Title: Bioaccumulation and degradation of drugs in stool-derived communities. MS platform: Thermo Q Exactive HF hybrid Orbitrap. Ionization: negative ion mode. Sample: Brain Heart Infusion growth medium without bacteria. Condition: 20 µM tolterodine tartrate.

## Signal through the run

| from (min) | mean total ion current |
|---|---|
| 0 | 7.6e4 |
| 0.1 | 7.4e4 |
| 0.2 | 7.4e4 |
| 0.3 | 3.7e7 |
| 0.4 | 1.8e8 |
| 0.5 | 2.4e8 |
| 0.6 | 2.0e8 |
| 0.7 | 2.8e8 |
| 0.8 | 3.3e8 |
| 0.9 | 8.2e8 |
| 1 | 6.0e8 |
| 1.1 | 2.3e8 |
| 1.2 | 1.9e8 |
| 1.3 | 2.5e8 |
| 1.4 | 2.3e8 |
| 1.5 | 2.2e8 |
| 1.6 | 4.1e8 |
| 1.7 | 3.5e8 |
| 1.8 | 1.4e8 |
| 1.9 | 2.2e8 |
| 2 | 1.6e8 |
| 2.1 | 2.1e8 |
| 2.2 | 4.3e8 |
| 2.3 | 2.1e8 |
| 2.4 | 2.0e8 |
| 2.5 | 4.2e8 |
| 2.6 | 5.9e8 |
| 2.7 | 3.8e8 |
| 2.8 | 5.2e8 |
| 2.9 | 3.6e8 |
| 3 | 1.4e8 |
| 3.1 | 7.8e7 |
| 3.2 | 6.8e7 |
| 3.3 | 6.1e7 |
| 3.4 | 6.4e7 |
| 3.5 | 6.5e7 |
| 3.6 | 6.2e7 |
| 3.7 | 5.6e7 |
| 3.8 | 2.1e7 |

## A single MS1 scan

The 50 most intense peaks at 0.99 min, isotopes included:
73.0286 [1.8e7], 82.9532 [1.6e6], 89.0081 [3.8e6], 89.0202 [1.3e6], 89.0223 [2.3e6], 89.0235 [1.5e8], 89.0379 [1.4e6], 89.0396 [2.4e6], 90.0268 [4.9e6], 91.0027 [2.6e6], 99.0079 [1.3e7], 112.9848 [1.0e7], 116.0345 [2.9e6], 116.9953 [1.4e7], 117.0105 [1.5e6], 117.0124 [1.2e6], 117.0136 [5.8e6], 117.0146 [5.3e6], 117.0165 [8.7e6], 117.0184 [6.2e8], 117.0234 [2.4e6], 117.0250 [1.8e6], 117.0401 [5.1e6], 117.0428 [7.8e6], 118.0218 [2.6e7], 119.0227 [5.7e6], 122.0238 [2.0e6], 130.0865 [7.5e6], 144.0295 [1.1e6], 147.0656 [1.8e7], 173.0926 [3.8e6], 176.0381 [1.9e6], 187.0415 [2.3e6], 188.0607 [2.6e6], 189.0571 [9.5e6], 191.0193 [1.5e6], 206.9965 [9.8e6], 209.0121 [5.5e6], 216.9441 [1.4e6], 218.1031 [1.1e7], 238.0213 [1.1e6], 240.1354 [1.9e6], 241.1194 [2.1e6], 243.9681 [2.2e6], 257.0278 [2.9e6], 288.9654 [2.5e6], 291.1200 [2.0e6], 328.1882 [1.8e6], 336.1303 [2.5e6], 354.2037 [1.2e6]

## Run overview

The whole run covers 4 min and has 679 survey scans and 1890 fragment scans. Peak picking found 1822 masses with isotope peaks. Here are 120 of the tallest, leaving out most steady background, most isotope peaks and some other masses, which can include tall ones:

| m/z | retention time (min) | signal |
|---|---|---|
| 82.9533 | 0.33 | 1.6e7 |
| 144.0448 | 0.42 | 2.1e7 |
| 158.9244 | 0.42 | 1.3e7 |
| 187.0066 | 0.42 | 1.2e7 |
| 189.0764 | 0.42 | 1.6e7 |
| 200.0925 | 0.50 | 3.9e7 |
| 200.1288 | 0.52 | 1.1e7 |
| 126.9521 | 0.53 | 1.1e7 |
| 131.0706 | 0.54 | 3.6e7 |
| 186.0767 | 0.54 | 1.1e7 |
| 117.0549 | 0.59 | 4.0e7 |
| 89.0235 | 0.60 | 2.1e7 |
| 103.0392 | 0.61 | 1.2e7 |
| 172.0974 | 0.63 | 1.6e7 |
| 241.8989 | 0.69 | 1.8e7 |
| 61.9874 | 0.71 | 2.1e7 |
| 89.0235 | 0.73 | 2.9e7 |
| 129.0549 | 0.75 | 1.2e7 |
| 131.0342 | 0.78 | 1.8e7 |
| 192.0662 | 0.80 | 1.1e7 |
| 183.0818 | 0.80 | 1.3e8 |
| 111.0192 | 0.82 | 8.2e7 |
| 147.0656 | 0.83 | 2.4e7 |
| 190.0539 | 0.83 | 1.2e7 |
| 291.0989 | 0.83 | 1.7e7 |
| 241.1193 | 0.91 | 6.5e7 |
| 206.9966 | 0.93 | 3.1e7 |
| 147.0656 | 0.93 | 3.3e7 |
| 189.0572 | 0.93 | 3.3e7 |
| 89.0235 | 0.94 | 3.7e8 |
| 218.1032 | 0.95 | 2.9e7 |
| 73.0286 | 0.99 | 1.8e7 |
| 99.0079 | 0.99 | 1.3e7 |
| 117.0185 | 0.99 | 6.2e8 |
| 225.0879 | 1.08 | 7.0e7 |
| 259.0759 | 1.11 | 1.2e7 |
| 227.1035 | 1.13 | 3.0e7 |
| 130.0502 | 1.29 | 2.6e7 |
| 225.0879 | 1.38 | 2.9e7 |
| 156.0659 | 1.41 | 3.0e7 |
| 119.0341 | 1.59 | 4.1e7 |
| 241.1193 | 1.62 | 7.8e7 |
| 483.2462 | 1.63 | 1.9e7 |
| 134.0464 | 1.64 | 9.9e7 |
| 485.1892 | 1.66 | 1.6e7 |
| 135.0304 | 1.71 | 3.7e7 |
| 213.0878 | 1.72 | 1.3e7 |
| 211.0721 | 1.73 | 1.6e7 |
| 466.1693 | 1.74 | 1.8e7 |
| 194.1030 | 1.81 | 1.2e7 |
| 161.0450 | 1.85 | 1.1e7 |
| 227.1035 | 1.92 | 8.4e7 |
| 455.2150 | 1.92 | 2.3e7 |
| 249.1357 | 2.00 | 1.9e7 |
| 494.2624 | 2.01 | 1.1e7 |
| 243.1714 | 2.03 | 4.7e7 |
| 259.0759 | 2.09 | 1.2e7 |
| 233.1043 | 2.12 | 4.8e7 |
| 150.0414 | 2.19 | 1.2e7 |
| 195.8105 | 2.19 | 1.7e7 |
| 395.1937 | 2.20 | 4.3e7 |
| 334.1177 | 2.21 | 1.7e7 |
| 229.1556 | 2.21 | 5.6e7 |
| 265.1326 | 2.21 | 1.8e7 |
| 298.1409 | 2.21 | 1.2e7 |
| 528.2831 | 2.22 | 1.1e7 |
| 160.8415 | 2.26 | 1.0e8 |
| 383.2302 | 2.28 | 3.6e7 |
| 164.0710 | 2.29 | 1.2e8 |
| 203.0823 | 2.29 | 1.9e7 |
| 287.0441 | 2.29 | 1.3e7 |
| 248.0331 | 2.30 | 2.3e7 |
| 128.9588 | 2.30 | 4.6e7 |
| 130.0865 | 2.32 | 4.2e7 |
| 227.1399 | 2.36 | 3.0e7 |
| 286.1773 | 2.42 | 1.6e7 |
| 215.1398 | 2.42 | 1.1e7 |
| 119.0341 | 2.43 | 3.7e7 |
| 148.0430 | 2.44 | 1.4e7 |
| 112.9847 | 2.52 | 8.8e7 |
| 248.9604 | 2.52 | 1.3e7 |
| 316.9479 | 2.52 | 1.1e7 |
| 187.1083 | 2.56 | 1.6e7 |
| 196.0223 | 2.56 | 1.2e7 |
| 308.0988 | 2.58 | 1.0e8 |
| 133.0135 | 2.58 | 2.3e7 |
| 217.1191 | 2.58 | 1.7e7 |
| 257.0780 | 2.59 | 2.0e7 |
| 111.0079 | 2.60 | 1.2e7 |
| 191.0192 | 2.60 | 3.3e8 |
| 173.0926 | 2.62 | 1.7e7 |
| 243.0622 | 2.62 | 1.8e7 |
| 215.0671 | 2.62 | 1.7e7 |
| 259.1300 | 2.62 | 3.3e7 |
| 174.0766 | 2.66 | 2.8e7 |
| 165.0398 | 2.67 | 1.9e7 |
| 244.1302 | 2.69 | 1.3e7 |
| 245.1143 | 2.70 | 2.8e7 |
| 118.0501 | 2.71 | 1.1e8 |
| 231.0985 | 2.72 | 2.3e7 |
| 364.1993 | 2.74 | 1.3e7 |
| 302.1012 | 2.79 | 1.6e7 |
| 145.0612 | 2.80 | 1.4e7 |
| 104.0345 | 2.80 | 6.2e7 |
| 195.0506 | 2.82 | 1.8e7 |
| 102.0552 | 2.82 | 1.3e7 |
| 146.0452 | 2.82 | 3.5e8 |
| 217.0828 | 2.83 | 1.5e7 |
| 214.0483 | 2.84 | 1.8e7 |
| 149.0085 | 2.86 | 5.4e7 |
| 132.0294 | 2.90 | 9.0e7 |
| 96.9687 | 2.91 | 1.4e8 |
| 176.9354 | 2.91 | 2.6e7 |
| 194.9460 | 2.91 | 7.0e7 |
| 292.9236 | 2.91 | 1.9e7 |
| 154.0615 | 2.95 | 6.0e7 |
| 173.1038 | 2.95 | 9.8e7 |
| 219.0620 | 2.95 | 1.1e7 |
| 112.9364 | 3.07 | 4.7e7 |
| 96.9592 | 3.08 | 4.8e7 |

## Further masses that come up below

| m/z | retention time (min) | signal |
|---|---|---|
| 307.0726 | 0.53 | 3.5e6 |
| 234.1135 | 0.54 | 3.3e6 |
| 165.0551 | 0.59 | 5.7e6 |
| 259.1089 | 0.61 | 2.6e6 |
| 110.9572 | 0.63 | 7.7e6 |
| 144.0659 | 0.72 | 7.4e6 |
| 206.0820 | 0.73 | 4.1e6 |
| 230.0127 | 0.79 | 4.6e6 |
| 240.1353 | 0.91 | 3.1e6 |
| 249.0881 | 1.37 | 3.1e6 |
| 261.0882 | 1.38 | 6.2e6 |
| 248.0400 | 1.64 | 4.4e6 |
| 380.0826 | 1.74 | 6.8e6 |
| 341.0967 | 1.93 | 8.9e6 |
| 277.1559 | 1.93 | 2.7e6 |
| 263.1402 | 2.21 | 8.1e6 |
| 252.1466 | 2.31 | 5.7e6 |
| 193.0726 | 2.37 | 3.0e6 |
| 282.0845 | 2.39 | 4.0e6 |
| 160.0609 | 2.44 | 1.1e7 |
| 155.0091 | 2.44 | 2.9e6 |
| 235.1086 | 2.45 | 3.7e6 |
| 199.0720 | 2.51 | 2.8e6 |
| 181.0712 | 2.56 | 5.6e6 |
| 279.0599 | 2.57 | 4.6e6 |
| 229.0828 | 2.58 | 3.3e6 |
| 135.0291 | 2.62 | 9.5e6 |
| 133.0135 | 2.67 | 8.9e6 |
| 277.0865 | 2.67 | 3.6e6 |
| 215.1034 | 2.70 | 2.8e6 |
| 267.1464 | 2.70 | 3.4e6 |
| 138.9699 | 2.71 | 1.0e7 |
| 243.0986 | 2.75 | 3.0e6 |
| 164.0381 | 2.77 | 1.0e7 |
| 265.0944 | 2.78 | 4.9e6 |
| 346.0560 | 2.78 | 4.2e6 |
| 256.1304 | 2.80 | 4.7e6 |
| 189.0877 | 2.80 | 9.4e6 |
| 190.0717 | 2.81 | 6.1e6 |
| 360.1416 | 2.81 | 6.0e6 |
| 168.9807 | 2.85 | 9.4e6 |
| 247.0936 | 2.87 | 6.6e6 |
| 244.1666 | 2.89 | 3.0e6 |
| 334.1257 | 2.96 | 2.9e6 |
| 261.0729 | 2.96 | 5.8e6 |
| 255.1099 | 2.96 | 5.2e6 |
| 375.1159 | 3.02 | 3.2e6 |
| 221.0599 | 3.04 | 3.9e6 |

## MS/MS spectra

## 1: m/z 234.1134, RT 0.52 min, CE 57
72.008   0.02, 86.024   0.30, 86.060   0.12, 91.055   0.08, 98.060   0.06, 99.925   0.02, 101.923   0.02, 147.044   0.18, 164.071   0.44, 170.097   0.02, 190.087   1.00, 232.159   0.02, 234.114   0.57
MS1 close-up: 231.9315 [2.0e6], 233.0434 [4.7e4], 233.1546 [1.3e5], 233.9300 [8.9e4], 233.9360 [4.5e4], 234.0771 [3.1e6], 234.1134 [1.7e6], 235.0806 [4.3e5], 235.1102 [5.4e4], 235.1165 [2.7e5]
[M-H]- of C13H17NO3, probably Phe-C4:0, CCCC(=O)NC(Cc1ccccc1)C(=O)O. Class: Carboxylic acids and derivatives. The spectrum may be mixed.
Ranked candidates for C13H17NO3 [M-H]-:
- 76% Phe-C4:0, CCCC(=O)NC(Cc1ccccc1)C(=O)O
- 10% 2-(2-methylpropanoylamino)-3-phenylpropanoic acid, CC(C)C(=O)NC(Cc1ccccc1)C(=O)O
- 14% none of these
Peaks:
- 86.024 = C3H4NO2-
- 86.060 = C4H8NO- (*NC(=O)CCC)
- 91.055 = C7H7- (*Cc1ccccc1)
- 98.060 = C5H8NO-
- 147.044 = C9H7O2- (*C(Cc1ccccc1)C(=O)O)
- 164.071 = C9H10NO2- (*NC(Cc1ccccc1)C(=O)O)
- 190.087 = C11H12NO2- loss of C2H4O
- 234.114 = precursor

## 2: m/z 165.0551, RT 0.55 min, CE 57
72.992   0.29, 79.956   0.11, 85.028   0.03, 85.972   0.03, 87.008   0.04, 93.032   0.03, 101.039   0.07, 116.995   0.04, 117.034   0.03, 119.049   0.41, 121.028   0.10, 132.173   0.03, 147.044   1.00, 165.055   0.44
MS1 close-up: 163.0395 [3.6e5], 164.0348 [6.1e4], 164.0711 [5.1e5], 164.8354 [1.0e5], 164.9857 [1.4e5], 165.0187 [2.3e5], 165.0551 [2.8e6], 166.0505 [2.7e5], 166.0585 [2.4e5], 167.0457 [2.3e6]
Level 2: 3-phenyllactic acid | C9H10O3 | [M-H]- | O=C(O)C(O)Cc1ccccc1. (Phenylpropanoic acids).
Peaks:
- 72.992 = C2HO3- loss of C7H8
- 101.039 = C8H5- loss of CH2O2 + H2O
- 117.034 = C8H5O- loss of CH4O2
- 119.049 = C8H7O- loss of CH2O2
- 147.044 = C9H7O2- loss of H2O
- 165.055 = precursor

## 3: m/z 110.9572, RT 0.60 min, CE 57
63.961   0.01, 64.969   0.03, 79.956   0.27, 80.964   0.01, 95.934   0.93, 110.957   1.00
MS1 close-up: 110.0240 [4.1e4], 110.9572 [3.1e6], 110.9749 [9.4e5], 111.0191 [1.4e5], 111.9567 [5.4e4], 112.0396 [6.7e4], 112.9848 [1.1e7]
[M-H]- of CH4O2S2; best candidate, uncertain: (sulfanylsulfonyl)methane, CS(=O)(=O)S. Class: Sulfonyls.
Ranked candidates for CH4O2S2 [M-H]-:
- 53% (sulfanylsulfonyl)methane, CS(=O)(=O)S
- 14% sulfinosulfanylmethane, CSS(=O)O
- 33% none of these

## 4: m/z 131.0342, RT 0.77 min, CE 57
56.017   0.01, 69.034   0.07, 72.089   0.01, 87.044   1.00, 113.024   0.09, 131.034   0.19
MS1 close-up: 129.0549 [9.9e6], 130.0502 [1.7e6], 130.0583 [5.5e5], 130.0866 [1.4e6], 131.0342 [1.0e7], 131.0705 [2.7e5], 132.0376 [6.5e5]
[M-H]- of C5H8O4; best candidate, uncertain: Glutaric acid, O=C(O)CCCC(=O)O.
Ranked candidates for C5H8O4 [M-H]-:
- 65% Glutaric acid, O=C(O)CCCC(=O)O
- 4% Methylsuccinic acid, CC(CC(=O)O)C(=O)O
- 3% 2-hydroxy-2-methyl-3-oxobutanoic acid, CC(=O)C(C)(O)C(=O)O
- 28% none of these
Peaks:
- 69.034 = C4H5O- loss of CH2O3
- 87.044 = C4H7O2- loss of CO2
- 113.024 = C5H5O3- loss of H2O
- 131.034 = precursor

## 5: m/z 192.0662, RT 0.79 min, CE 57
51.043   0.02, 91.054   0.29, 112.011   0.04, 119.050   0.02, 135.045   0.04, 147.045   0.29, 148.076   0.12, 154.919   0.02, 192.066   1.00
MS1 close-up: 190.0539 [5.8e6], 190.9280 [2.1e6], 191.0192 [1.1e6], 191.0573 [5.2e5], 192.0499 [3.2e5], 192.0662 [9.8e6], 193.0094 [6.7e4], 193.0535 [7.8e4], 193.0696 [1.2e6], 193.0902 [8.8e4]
[M-H]- of C10H11NO3, probably N-Formyl-phenylalanine, O=CNC(Cc1ccccc1)C(=O)O.
Ranked candidates for C10H11NO3 [M-H]-:
- 79% N-Formyl-phenylalanine, O=CNC(Cc1ccccc1)C(=O)O
- 21% none of these
Peaks:
- 91.054 = C7H7- (*Cc1ccccc1)
- 119.050 = C8H7O- loss of C2H3NO2
- 135.045 = C8H7O2- loss of C2H3NO
- 147.045 = C9H7O2- loss of CH3NO
- 148.076 = C9H10NO- loss of CO2
- 192.066 = precursor

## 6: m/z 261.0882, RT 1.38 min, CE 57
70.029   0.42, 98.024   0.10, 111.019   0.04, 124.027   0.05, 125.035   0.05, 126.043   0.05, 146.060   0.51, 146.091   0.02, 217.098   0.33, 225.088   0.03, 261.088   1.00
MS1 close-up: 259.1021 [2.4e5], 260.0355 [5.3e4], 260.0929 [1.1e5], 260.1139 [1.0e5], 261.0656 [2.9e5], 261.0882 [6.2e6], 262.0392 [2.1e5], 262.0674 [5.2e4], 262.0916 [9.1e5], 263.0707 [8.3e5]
Tentatively O=C(O)CC1NC(=O)C(Cc2ccccc2)NC1=O or a related isomer (C13H14N2O4, [M-H]-). Class: Carboxylic acids and derivatives.
Peaks:
- 70.029 = C3H4NO-
- 98.024 = C4H4NO2-
- 111.019 = C4H3N2O2-
- 125.035 = C5H5N2O2-
- 146.060 = C9H8NO-
- 217.098 = C12H13N2O2- loss of CO2
- 261.088 = precursor

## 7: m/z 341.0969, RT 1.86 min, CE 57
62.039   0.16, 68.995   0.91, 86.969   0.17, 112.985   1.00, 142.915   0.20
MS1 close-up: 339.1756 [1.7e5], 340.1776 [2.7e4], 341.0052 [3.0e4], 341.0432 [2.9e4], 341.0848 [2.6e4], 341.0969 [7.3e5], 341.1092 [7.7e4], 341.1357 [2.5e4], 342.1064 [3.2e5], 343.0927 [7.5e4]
[M+CF3COO]- of C10H16N2O4; probably Pyroglutamylvaline, CC(C)C(NC(=O)C1CCC(=O)N1)C(=O)O or a near isomer. Class: Carboxylic acids and derivatives. This ion alone may not settle the call.
Peaks:
- 68.995 = CF3-
- 112.985 = C2F3O2-

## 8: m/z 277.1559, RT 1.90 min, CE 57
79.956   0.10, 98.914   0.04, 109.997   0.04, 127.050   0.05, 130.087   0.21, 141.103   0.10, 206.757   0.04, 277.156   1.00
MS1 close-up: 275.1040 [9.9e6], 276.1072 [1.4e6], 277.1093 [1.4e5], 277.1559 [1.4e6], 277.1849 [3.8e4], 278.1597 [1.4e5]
Tentatively H-Phe-Leu-OH, CC(C)CC(NC(=O)C(N)Cc1ccccc1)C(=O)O or a related isomer (C15H22N2O3, [M-H]-). Class: Carboxylic acids and derivatives.
Ranked candidates for C15H22N2O3 [M-H]-:
- 29% H-Phe-Leu-OH, CC(C)CC(NC(=O)C(N)Cc1ccccc1)C(=O)O
- 20% Phenylalanylisoleucine, CCC(C)C(NC(=O)C(N)Cc1ccccc1)C(=O)O
- 51% none of these
Peaks:
- 127.050 = C5H7N2O2-
- 130.087 = C6H12NO2-
- 141.103 = C7H13N2O-
- 277.156 = precursor

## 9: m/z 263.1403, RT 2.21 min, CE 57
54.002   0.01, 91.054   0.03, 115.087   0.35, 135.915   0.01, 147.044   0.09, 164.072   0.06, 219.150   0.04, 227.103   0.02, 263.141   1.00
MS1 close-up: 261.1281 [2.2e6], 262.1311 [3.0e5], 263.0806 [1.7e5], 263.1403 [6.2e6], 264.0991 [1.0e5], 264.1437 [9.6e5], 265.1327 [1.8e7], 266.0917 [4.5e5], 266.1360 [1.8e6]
[M-H]- of Valylphenylalanine (C14H20N2O3); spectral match. C(=O)(NC(Cc1ccccc1)C(=O)O)C(N)C(C)C. Belongs to Carboxylic acids and derivatives.
Peaks:
- 91.054 = C7H7- (*Cc1ccccc1)
- 115.087 = C5H11N2O- (*NC(=O)C(N)C(C)C)
- 147.044 = C9H7O2- (*C(Cc1ccccc1)C(=O)O)
- 164.072 = C9H10NO2- (*NC(Cc1ccccc1)C(=O)O)
- 219.150 = C13H19N2O- loss of CO2
- 263.141 = precursor

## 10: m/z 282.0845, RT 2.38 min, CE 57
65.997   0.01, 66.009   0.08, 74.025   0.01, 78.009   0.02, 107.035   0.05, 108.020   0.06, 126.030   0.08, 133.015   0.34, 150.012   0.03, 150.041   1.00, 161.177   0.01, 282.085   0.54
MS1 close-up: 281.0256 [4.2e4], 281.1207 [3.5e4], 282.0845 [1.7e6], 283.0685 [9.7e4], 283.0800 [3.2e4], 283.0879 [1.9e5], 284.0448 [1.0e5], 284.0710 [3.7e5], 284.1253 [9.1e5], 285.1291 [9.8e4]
Neutral formula C10H13N5O5 ([M-H]-); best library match Guanosine, SMILES Nc1nc(=O)c2ncn(C3OC(CO)C(O)C3O)c2[nH]1. (Nucleosides, nucleotides, and analogues / Purine nucleosides).
Peaks:
- 108.020 = C4H2N3O-
- 126.030 = C4H4N3O2-
- 150.041 = C5H4N5O- (*n1cnc2c(=O)nc(N)[nH]c21)
- 282.085 = precursor

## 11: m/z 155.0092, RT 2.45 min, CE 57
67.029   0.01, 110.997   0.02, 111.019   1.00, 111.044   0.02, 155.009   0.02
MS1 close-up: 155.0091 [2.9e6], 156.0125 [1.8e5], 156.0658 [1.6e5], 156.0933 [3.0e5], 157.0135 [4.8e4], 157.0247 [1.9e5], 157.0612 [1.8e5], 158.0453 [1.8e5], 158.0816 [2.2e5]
[M-H]- of C5H4N2O4; best candidate, uncertain: Orotic acid, O=C(O)c1cc(O)nc(O)n1. Class: Diazines.
Ranked candidates for C5H4N2O4 [M-H]-:
- 56% Orotic acid, O=C(O)c1cc(O)nc(O)n1
- 44% none of these
Peaks:
- 111.019 = C4H3N2O2- loss of CO2
- 155.009 = precursor

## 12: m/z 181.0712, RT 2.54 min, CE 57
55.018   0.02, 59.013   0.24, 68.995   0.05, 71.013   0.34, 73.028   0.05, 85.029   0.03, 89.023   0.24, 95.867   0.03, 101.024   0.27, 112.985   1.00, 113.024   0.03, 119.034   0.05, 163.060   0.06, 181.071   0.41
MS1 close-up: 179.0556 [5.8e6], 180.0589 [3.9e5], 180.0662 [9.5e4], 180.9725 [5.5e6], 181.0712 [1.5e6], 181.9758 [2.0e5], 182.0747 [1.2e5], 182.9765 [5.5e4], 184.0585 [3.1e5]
[M-H]- of C6H14O6; probably Mannitol, OCC(O)C(O)C(O)C(O)CO or a near isomer. Class: Organooxygen compounds. The spectrum may be mixed.
Peaks:
- 59.013 = C2H3O2-
- 71.013 = C3H3O2-
- 73.028 = C3H5O2-
- 89.023 = C3H5O3- loss of C3H8O3
- 101.024 = C4H5O3-
- 119.034 = C4H7O4- loss of C2H6O2
- 163.060 = C6H11O5- loss of H2O
- 181.071 = precursor

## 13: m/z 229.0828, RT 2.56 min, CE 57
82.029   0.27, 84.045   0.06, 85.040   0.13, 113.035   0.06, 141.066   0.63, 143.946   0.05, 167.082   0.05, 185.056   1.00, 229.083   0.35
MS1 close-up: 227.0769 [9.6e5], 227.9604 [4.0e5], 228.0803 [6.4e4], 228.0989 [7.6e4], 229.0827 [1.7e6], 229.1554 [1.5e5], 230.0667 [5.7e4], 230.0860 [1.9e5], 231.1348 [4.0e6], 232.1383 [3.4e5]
[M-H]- of C9H14N2O5; probably CC(O)C(NC(=O)C1CCC(=O)N1)C(=O)O or a near isomer. Class: Carboxylic acids and derivatives.
Peaks:
- 82.029 = C4H4NO-
- 84.045 = C4H6NO-
- 85.040 = C3H5N2O-
- 113.035 = C4H5N2O2-
- 141.066 = C6H9N2O2- loss of C3H4O3
- 167.082 = C8H11N2O2- loss of CH2O3
- 185.056 = C7H9N2O4- loss of C2H4O
- 229.083 = precursor

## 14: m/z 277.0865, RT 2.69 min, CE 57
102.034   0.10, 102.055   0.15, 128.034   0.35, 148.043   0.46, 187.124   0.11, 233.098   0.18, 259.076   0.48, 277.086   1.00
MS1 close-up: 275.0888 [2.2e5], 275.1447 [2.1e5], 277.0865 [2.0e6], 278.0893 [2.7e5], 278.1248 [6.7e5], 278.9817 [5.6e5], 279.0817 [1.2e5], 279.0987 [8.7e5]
Tentatively Met-Glu, CSCCC(N)C(=O)NC(CCC(=O)O)C(=O)O or a related isomer (C10H18N2O5S, [M-H]-). Class: Carboxylic acids and derivatives.
Ranked candidates for C10H18N2O5S [M-H]-:
- 39% Met-Glu, CSCCC(N)C(=O)NC(CCC(=O)O)C(=O)O
- 6% Glu-Met, CSCCC(NC(=O)C(N)CCC(=O)O)C(=O)O
- 4% gamma-Glutamylmethionine, CSCCC(NC(=O)CCC(N)C(=O)O)C(=O)O
- 51% none of these
Peaks:
- 102.034 = C7H4N-
- 102.055 = C4H8NO2-
- 128.034 = C5H6NO3-
- 148.043 = C5H10NO2S-
- 259.076 = C10H15N2O4S- loss of H2O
- 277.086 = precursor

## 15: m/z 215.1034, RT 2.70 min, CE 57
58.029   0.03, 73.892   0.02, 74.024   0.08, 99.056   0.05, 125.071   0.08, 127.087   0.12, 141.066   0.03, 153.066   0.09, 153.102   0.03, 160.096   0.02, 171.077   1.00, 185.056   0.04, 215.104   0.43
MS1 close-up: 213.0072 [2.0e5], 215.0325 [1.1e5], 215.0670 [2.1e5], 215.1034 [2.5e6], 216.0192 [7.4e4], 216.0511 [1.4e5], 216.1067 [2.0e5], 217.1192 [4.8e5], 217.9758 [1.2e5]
[M-H]- of C9H16N2O4; probably prolylthreonine, CC(O)C(NC(=O)C1CCCN1)C(=O)O or a near isomer. Class: Carboxylic acids and derivatives.
Peaks:
- 74.024 = C2H4NO2-
- 99.056 = C4H7N2O-
- 125.071 = C6H9N2O- loss of C3H6O3
- 127.087 = C6H11N2O- loss of C3H4O3
- 153.066 = C7H9N2O2- loss of C2H6O2
- 171.077 = C7H11N2O3- loss of C2H4O
- 185.056 = C7H9N2O4- loss of C2H6
- 215.104 = precursor

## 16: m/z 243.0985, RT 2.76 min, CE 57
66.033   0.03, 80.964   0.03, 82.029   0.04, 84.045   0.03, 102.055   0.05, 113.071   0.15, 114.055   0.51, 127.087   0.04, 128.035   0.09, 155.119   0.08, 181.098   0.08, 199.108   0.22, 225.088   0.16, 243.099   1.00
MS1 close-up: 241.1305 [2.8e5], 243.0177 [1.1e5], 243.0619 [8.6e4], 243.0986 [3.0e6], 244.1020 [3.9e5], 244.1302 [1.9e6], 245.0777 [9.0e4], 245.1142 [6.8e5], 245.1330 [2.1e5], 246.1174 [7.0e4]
Tentatively Prolylglutamic acid, O=C(O)CCC(NC(=O)C1CCCN1)C(=O)O or a related isomer (C10H16N2O5, [M-H]-). Class: Carboxylic acids and derivatives.
Peaks:
- 66.033 = C4H4N-
- 82.029 = C4H4NO-
- 84.045 = C4H6NO-
- 102.055 = C4H8NO2-
- 113.071 = C5H9N2O-
- 114.055 = C5H8NO2-
- 127.087 = C6H11N2O-
- 128.035 = C5H6NO3-
- 155.119 = C8H15N2O- loss of C2O4
- 181.098 = C9H13N2O2- loss of CH2O3
- 199.108 = C9H15N2O3- loss of CO2
- 225.088 = C10H13N2O4- loss of H2O
- 243.099 = precursor

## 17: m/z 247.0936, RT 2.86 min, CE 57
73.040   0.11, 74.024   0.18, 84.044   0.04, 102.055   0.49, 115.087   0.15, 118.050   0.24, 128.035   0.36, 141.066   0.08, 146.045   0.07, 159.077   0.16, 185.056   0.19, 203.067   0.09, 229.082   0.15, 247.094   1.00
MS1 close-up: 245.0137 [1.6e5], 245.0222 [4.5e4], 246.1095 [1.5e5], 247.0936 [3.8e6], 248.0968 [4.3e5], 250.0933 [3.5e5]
Tentatively Thr-Glu, CC(O)C(N)C(=O)NC(CCC(=O)O)C(=O)O or a related isomer (C9H16N2O6, [M-H]-). Class: Carboxylic acids and derivatives.
Peaks:
- 73.040 = C2H5N2O-
- 74.024 = C2H4NO2-
- 84.044 = C4H6NO-
- 102.055 = C4H8NO2-
- 115.087 = C5H11N2O-
- 118.050 = C4H8NO3-
- 128.035 = C5H6NO3-
- 141.066 = C6H9N2O2-
- 146.045 = C5H8NO4-
- 159.077 = C6H11N2O3- loss of C3H4O3
- 185.056 = C7H9N2O4- loss of C2H6O2
- 203.067 = C7H11N2O5- loss of C2H4O
- 229.082 = C9H13N2O5- loss of H2O
- 247.094 = precursor

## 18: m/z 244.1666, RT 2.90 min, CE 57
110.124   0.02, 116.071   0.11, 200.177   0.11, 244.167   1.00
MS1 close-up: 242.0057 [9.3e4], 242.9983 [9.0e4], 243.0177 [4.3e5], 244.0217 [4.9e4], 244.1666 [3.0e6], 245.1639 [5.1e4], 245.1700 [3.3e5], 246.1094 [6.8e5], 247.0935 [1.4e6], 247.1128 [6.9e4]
Tentatively Lysylvaline, CC(C)C(NC(=O)C(N)CCCCN)C(=O)O or a related isomer (C11H23N3O3, [M-H]-).
Peaks:
- 116.071 = C5H10NO2-
- 200.177 = C10H22N3O- loss of CO2
- 244.167 = precursor

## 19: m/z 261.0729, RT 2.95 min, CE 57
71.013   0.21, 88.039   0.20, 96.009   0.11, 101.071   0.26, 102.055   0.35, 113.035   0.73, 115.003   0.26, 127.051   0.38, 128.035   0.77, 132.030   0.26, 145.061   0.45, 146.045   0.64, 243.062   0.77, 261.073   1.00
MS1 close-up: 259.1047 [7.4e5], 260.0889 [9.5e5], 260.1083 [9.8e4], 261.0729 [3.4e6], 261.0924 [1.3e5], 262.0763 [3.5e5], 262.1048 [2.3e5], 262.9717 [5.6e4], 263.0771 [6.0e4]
[M-H]- of C9H14N2O7. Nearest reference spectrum Asp-Glu, NC(CC(=O)O)C(=O)NC(CCC(=O)O)C(=O)O; the fit is partial, so an isomer is as likely. (Organic acids and derivatives / Carboxylic acids and derivatives).
Peaks:
- 96.009 = C4H2NO2-
- 102.055 = C4H8NO2-
- 113.035 = C4H5N2O2-
- 128.035 = C5H6NO3-
- 146.045 = C5H8NO4-
- 243.062 = C9H11N2O6- loss of H2O
- 261.073 = precursor

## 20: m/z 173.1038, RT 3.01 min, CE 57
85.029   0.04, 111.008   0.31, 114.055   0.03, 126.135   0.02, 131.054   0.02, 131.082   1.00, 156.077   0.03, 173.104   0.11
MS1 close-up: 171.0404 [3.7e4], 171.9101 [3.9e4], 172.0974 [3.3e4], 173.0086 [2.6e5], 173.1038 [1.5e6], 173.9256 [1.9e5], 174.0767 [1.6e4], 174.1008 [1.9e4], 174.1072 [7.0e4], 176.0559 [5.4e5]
Neutral formula C6H14N4O2 ([M-H]-); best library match Arginine, SMILES N=C(N)NCCCC(N)C(=O)O. Stereochemistry is not determined. Belongs to Organic acids and derivatives > Carboxylic acids and derivatives.
Peaks:
- 85.029 = C4H5O2- loss of C2H8N4
- 114.055 = C5H8NO2- (*CCCC(N)C(=O)O)
- 131.082 = C5H11N2O2- loss of CH2N2
- 156.077 = C6H10N3O2- loss of NH3
- 173.104 = precursor

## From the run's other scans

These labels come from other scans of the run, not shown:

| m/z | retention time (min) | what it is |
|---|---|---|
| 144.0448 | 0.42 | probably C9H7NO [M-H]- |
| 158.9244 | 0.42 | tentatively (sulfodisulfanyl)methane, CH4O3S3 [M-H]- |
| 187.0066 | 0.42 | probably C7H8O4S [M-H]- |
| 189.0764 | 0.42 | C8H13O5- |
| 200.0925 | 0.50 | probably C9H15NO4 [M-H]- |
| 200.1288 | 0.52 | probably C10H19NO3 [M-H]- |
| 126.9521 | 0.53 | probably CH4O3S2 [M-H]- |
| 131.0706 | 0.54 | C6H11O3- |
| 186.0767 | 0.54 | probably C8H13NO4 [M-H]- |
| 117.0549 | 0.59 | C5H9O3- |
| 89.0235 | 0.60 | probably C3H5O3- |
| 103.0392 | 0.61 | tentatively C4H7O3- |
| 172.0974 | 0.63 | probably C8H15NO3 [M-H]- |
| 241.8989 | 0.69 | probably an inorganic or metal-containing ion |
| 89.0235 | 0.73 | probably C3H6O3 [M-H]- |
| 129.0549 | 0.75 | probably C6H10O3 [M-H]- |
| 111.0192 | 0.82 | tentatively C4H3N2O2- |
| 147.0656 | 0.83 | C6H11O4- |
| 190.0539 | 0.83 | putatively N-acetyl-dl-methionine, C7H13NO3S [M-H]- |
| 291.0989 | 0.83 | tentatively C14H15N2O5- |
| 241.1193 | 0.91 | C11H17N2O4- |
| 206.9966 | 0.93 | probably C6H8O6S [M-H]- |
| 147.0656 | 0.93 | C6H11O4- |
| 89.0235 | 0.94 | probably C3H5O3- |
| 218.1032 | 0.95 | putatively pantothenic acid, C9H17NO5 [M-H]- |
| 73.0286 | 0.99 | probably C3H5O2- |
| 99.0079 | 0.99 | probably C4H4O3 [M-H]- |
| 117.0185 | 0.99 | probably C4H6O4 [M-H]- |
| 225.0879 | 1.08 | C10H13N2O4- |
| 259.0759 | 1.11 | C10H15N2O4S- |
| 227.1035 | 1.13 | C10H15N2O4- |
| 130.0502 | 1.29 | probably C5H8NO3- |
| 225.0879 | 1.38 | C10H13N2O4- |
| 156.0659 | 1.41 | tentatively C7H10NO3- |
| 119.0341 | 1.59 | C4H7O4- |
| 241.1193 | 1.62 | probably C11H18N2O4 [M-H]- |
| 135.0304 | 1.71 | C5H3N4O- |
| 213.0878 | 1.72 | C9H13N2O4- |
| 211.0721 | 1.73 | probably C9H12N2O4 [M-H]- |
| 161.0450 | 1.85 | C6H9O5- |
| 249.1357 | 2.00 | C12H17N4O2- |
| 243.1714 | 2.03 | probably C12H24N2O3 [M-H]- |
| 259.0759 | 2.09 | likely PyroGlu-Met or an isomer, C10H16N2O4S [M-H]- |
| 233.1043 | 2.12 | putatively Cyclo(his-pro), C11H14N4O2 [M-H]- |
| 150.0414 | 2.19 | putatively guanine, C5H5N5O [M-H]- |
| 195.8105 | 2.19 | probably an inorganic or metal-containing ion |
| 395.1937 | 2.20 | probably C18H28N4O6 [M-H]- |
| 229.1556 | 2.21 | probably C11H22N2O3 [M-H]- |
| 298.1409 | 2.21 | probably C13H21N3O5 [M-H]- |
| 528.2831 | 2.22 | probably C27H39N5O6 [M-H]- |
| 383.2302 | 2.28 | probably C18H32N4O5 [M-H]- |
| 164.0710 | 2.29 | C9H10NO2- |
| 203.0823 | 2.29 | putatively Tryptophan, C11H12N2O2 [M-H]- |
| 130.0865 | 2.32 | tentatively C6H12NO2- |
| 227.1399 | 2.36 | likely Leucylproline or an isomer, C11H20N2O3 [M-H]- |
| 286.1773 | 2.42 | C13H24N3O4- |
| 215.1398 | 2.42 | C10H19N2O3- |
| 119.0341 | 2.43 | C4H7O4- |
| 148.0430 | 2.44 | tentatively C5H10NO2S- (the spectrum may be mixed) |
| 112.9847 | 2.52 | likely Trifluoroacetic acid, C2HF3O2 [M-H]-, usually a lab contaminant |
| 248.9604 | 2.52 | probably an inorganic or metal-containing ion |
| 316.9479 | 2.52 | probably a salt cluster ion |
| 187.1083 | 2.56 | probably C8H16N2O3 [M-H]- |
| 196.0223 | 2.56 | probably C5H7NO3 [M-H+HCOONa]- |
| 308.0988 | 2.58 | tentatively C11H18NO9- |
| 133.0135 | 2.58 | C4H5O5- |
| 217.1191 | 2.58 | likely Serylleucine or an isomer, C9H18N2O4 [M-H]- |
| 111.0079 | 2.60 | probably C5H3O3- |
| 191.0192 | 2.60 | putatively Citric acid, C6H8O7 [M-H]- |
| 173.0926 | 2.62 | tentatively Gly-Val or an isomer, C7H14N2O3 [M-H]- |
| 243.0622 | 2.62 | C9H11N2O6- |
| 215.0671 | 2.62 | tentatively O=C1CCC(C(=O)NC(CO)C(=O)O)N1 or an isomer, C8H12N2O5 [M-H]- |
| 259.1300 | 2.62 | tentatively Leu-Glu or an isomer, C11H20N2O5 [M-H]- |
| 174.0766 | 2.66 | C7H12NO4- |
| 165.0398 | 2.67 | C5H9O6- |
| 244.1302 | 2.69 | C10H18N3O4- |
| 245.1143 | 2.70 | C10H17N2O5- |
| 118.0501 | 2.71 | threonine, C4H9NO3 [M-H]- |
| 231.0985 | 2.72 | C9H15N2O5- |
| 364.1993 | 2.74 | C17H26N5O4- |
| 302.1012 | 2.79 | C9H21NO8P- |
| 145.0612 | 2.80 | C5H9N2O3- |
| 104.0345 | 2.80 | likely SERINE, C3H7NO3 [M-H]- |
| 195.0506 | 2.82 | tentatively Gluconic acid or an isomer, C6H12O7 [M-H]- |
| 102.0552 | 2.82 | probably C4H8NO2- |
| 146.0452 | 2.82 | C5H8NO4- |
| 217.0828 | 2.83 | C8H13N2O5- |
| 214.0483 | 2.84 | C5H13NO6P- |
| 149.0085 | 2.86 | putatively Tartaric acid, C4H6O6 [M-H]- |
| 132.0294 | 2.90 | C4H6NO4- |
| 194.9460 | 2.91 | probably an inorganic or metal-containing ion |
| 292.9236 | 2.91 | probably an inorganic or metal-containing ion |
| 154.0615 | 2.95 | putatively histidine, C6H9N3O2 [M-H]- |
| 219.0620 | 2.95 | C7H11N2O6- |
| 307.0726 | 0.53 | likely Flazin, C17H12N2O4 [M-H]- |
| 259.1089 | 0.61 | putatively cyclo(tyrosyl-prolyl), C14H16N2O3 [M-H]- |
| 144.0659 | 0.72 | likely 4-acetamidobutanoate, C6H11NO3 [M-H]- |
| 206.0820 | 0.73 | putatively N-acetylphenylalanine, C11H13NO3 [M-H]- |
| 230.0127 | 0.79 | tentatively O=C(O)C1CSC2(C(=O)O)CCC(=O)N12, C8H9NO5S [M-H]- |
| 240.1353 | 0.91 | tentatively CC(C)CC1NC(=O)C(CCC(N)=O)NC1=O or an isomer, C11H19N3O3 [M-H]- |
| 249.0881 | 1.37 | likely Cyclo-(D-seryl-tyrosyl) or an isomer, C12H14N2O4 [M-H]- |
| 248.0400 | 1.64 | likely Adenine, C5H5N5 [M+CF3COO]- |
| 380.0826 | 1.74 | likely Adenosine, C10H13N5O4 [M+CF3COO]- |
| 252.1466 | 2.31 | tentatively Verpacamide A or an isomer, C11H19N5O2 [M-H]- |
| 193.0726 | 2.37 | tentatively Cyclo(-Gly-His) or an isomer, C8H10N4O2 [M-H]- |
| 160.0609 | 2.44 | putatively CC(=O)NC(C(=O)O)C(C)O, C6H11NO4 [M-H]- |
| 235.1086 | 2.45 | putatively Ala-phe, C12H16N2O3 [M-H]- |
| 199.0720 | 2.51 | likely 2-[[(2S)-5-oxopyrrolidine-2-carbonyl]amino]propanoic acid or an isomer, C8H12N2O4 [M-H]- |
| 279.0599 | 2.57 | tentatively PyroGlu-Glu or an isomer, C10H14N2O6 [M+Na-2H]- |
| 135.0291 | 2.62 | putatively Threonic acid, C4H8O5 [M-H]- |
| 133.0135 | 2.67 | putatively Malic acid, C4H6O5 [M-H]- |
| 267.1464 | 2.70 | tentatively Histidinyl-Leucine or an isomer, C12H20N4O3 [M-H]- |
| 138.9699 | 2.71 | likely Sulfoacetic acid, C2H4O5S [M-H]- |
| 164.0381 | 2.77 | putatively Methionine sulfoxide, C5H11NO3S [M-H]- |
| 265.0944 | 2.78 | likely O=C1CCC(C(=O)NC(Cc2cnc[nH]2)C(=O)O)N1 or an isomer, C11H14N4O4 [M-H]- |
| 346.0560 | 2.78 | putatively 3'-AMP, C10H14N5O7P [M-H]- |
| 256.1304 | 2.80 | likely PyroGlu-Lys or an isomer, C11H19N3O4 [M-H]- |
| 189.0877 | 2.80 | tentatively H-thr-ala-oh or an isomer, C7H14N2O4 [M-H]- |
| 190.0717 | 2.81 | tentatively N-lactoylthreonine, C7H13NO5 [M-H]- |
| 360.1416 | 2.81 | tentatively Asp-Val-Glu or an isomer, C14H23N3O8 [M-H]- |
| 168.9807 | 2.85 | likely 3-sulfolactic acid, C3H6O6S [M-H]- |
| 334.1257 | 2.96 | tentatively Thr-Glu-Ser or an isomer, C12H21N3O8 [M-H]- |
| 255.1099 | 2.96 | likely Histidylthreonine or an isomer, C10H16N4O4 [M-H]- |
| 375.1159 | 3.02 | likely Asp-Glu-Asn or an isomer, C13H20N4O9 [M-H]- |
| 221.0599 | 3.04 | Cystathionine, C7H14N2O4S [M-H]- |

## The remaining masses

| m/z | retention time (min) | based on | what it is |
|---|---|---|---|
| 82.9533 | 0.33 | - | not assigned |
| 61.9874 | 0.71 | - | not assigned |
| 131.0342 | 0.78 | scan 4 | tentatively Glutaric acid, C5H8O4 [M-H]- |
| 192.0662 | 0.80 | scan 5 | likely N-Formyl-phenylalanine, C10H11NO3 [M-H]- |
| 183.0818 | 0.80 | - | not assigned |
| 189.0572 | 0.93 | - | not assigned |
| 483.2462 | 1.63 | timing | probably [2M-H]- of the molecule that gives 241.1193 (C11H18N2O4) |
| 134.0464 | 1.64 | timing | probably [M-H]- of the molecule that gives 248.0400 (likely Adenine) |
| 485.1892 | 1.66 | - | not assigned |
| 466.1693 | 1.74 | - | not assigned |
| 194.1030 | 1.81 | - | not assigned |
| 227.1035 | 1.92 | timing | probably [M-H]- of the molecule that gives 341.0967 (likely Pyroglutamylvaline or an isomer) |
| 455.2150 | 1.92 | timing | probably [2M-H]- of the molecule that gives 341.0967 (likely Pyroglutamylvaline or an isomer) |
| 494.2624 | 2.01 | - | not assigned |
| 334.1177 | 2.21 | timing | probably [M+Cl]- of the molecule that gives 298.1409 (C13H21N3O5) |
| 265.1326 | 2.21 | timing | probably [M+Cl]- of the molecule that gives 229.1556 (C11H22N2O3) |
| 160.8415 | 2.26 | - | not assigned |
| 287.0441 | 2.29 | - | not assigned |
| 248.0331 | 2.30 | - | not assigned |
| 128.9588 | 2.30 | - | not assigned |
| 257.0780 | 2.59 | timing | probably [M-H]- of the molecule that gives 279.0599 (tentatively PyroGlu-Glu or an isomer) |
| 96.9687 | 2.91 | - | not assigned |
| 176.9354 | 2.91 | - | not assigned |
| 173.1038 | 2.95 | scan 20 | putatively Arginine, C6H14N4O2 [M-H]- |
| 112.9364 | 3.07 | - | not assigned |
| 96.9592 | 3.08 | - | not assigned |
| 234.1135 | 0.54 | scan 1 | likely Phe-C4:0, C13H17NO3 [M-H]- (the spectrum may be mixed) |
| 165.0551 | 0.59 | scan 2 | putatively 3-phenyllactic acid, C9H10O3 [M-H]- |
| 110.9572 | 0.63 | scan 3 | tentatively (sulfanylsulfonyl)methane, CH4O2S2 [M-H]- |
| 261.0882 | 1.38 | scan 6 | tentatively O=C(O)CC1NC(=O)C(Cc2ccccc2)NC1=O or an isomer, C13H14N2O4 [M-H]- |
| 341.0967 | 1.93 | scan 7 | likely Pyroglutamylvaline or an isomer, C10H16N2O4 [M+CF3COO]- |
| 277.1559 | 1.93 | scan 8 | tentatively H-Phe-Leu-OH or an isomer, C15H22N2O3 [M-H]- |
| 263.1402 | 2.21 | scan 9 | putatively Valylphenylalanine, C14H20N2O3 [M-H]- |
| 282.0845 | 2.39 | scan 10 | putatively Guanosine, C10H13N5O5 [M-H]- |
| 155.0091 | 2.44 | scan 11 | tentatively Orotic acid, C5H4N2O4 [M-H]- |
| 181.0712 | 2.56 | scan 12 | likely Mannitol or an isomer, C6H14O6 [M-H]- (the spectrum may be mixed) |
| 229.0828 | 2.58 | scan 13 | likely CC(O)C(NC(=O)C1CCC(=O)N1)C(=O)O or an isomer, C9H14N2O5 [M-H]- |
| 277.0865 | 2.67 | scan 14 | tentatively Met-Glu or an isomer, C10H18N2O5S [M-H]- |
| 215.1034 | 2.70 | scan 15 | likely prolylthreonine or an isomer, C9H16N2O4 [M-H]- |
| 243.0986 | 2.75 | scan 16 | tentatively Prolylglutamic acid or an isomer, C10H16N2O5 [M-H]- |
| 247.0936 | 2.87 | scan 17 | tentatively Thr-Glu or an isomer, C9H16N2O6 [M-H]- |
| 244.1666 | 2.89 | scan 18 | tentatively Lysylvaline or an isomer, C11H23N3O3 [M-H]- |
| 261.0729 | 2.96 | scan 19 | tentatively Asp-Glu or an isomer, C9H14N2O7 [M-H]- |

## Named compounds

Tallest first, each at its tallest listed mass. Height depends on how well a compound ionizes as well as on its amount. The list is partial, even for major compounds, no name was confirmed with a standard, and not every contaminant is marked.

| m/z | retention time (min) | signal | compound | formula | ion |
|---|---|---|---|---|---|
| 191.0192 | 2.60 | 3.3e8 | putatively Citric acid | C6H8O7 | [M-H]- |
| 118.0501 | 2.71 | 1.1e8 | threonine | C4H9NO3 | [M-H]- |
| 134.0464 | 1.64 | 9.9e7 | likely Adenine | C5H5N5 | probably [M-H]- |
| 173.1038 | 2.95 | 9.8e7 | putatively Arginine | C6H14N4O2 | [M-H]- |
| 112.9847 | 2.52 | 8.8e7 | likely Trifluoroacetic acid, usually a lab contaminant | C2HF3O2 | [M-H]- |
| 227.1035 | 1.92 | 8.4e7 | likely Pyroglutamylvaline or an isomer | C10H16N2O4 | probably [M-H]- |
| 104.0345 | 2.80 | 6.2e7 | likely SERINE | C3H7NO3 | [M-H]- |
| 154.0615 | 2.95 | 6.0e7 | putatively histidine | C6H9N3O2 | [M-H]- |
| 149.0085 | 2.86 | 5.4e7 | putatively Tartaric acid | C4H6O6 | [M-H]- |
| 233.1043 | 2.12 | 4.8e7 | putatively Cyclo(his-pro) | C11H14N4O2 | [M-H]- |
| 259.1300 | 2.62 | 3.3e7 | tentatively Leu-Glu or an isomer | C11H20N2O5 | [M-H]- |
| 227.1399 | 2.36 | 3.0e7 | likely Leucylproline or an isomer | C11H20N2O3 | [M-H]- |
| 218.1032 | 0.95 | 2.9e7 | putatively pantothenic acid | C9H17NO5 | [M-H]- |
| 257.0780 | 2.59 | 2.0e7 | tentatively PyroGlu-Glu or an isomer | C10H14N2O6 | probably [M-H]- |
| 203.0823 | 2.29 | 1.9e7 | putatively Tryptophan | C11H12N2O2 | [M-H]- |
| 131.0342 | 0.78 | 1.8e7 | tentatively Glutaric acid | C5H8O4 | [M-H]- |
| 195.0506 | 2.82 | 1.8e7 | tentatively Gluconic acid or an isomer | C6H12O7 | [M-H]- |
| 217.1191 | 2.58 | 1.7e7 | likely Serylleucine or an isomer | C9H18N2O4 | [M-H]- |
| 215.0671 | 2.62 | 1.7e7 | tentatively O=C1CCC(C(=O)NC(CO)C(=O)O)N1 or an isomer | C8H12N2O5 | [M-H]- |
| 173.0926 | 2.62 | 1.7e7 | tentatively Gly-Val or an isomer | C7H14N2O3 | [M-H]- |
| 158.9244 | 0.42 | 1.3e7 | tentatively (sulfodisulfanyl)methane | CH4O3S3 | [M-H]- |
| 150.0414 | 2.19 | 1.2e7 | putatively guanine | C5H5N5O | [M-H]- |
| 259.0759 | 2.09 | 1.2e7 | likely PyroGlu-Met or an isomer | C10H16N2O4S | [M-H]- |
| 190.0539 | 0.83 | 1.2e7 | putatively N-acetyl-dl-methionine | C7H13NO3S | [M-H]- |
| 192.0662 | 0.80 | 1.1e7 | likely N-Formyl-phenylalanine | C10H11NO3 | [M-H]- |
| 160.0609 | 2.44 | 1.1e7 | putatively CC(=O)NC(C(=O)O)C(C)O | C6H11NO4 | [M-H]- |
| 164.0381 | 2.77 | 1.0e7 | putatively Methionine sulfoxide | C5H11NO3S | [M-H]- |
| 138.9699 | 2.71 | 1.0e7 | likely Sulfoacetic acid | C2H4O5S | [M-H]- |
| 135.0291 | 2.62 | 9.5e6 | putatively Threonic acid | C4H8O5 | [M-H]- |
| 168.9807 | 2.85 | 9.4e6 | likely 3-sulfolactic acid | C3H6O6S | [M-H]- |
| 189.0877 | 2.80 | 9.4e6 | tentatively H-thr-ala-oh or an isomer | C7H14N2O4 | [M-H]- |
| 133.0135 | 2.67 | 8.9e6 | putatively Malic acid | C4H6O5 | [M-H]- |
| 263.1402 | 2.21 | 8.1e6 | putatively Valylphenylalanine | C14H20N2O3 | [M-H]- |
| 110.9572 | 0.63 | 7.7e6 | tentatively (sulfanylsulfonyl)methane | CH4O2S2 | [M-H]- |
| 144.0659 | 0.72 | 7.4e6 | likely 4-acetamidobutanoate | C6H11NO3 | [M-H]- |
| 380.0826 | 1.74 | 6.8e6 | likely Adenosine | C10H13N5O4 | [M+CF3COO]- |
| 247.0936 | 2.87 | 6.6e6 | tentatively Thr-Glu or an isomer | C9H16N2O6 | [M-H]- |
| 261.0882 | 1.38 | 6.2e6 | tentatively O=C(O)CC1NC(=O)C(Cc2ccccc2)NC1=O or an isomer | C13H14N2O4 | [M-H]- |
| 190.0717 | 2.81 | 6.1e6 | tentatively N-lactoylthreonine | C7H13NO5 | [M-H]- |
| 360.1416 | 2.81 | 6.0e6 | tentatively Asp-Val-Glu or an isomer | C14H23N3O8 | [M-H]- |
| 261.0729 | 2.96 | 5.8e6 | tentatively Asp-Glu or an isomer | C9H14N2O7 | [M-H]- |
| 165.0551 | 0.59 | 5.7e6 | putatively 3-phenyllactic acid | C9H10O3 | [M-H]- |
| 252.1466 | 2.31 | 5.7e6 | tentatively Verpacamide A or an isomer | C11H19N5O2 | [M-H]- |
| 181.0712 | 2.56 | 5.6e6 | likely Mannitol or an isomer (the spectrum may be mixed) | C6H14O6 | [M-H]- |
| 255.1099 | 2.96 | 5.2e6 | likely Histidylthreonine or an isomer | C10H16N4O4 | [M-H]- |
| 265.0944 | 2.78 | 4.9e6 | likely O=C1CCC(C(=O)NC(Cc2cnc[nH]2)C(=O)O)N1 or an isomer | C11H14N4O4 | [M-H]- |
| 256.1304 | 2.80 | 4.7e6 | likely PyroGlu-Lys or an isomer | C11H19N3O4 | [M-H]- |
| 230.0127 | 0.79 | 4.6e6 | tentatively O=C(O)C1CSC2(C(=O)O)CCC(=O)N12 | C8H9NO5S | [M-H]- |
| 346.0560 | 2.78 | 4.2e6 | putatively 3'-AMP | C10H14N5O7P | [M-H]- |
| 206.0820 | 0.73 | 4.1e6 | putatively N-acetylphenylalanine | C11H13NO3 | [M-H]- |
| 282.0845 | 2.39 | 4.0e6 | putatively Guanosine | C10H13N5O5 | [M-H]- |
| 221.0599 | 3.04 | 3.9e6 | Cystathionine | C7H14N2O4S | [M-H]- |
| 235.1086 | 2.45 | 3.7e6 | putatively Ala-phe | C12H16N2O3 | [M-H]- |
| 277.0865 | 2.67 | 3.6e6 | tentatively Met-Glu or an isomer | C10H18N2O5S | [M-H]- |
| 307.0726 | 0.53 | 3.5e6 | likely Flazin | C17H12N2O4 | [M-H]- |
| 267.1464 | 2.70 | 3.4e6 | tentatively Histidinyl-Leucine or an isomer | C12H20N4O3 | [M-H]- |
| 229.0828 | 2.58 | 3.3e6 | likely CC(O)C(NC(=O)C1CCC(=O)N1)C(=O)O or an isomer | C9H14N2O5 | [M-H]- |
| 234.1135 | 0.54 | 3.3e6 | likely Phe-C4:0 (the spectrum may be mixed) | C13H17NO3 | [M-H]- |
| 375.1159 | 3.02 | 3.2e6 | likely Asp-Glu-Asn or an isomer | C13H20N4O9 | [M-H]- |
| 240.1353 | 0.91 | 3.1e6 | tentatively CC(C)CC1NC(=O)C(CCC(N)=O)NC1=O or an isomer | C11H19N3O3 | [M-H]- |
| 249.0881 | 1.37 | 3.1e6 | likely Cyclo-(D-seryl-tyrosyl) or an isomer | C12H14N2O4 | [M-H]- |
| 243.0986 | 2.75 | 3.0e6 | tentatively Prolylglutamic acid or an isomer | C10H16N2O5 | [M-H]- |
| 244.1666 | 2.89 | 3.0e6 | tentatively Lysylvaline or an isomer | C11H23N3O3 | [M-H]- |
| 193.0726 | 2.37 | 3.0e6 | tentatively Cyclo(-Gly-His) or an isomer | C8H10N4O2 | [M-H]- |
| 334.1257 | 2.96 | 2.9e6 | tentatively Thr-Glu-Ser or an isomer | C12H21N3O8 | [M-H]- |
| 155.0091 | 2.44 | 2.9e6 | tentatively Orotic acid | C5H4N2O4 | [M-H]- |
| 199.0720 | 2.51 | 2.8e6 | likely 2-[[(2S)-5-oxopyrrolidine-2-carbonyl]amino]propanoic acid or an isomer | C8H12N2O4 | [M-H]- |
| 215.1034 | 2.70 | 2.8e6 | likely prolylthreonine or an isomer | C9H16N2O4 | [M-H]- |
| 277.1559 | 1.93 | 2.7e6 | tentatively H-Phe-Leu-OH or an isomer | C15H22N2O3 | [M-H]- |
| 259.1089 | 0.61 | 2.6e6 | putatively cyclo(tyrosyl-prolyl) | C14H16N2O3 | [M-H]- |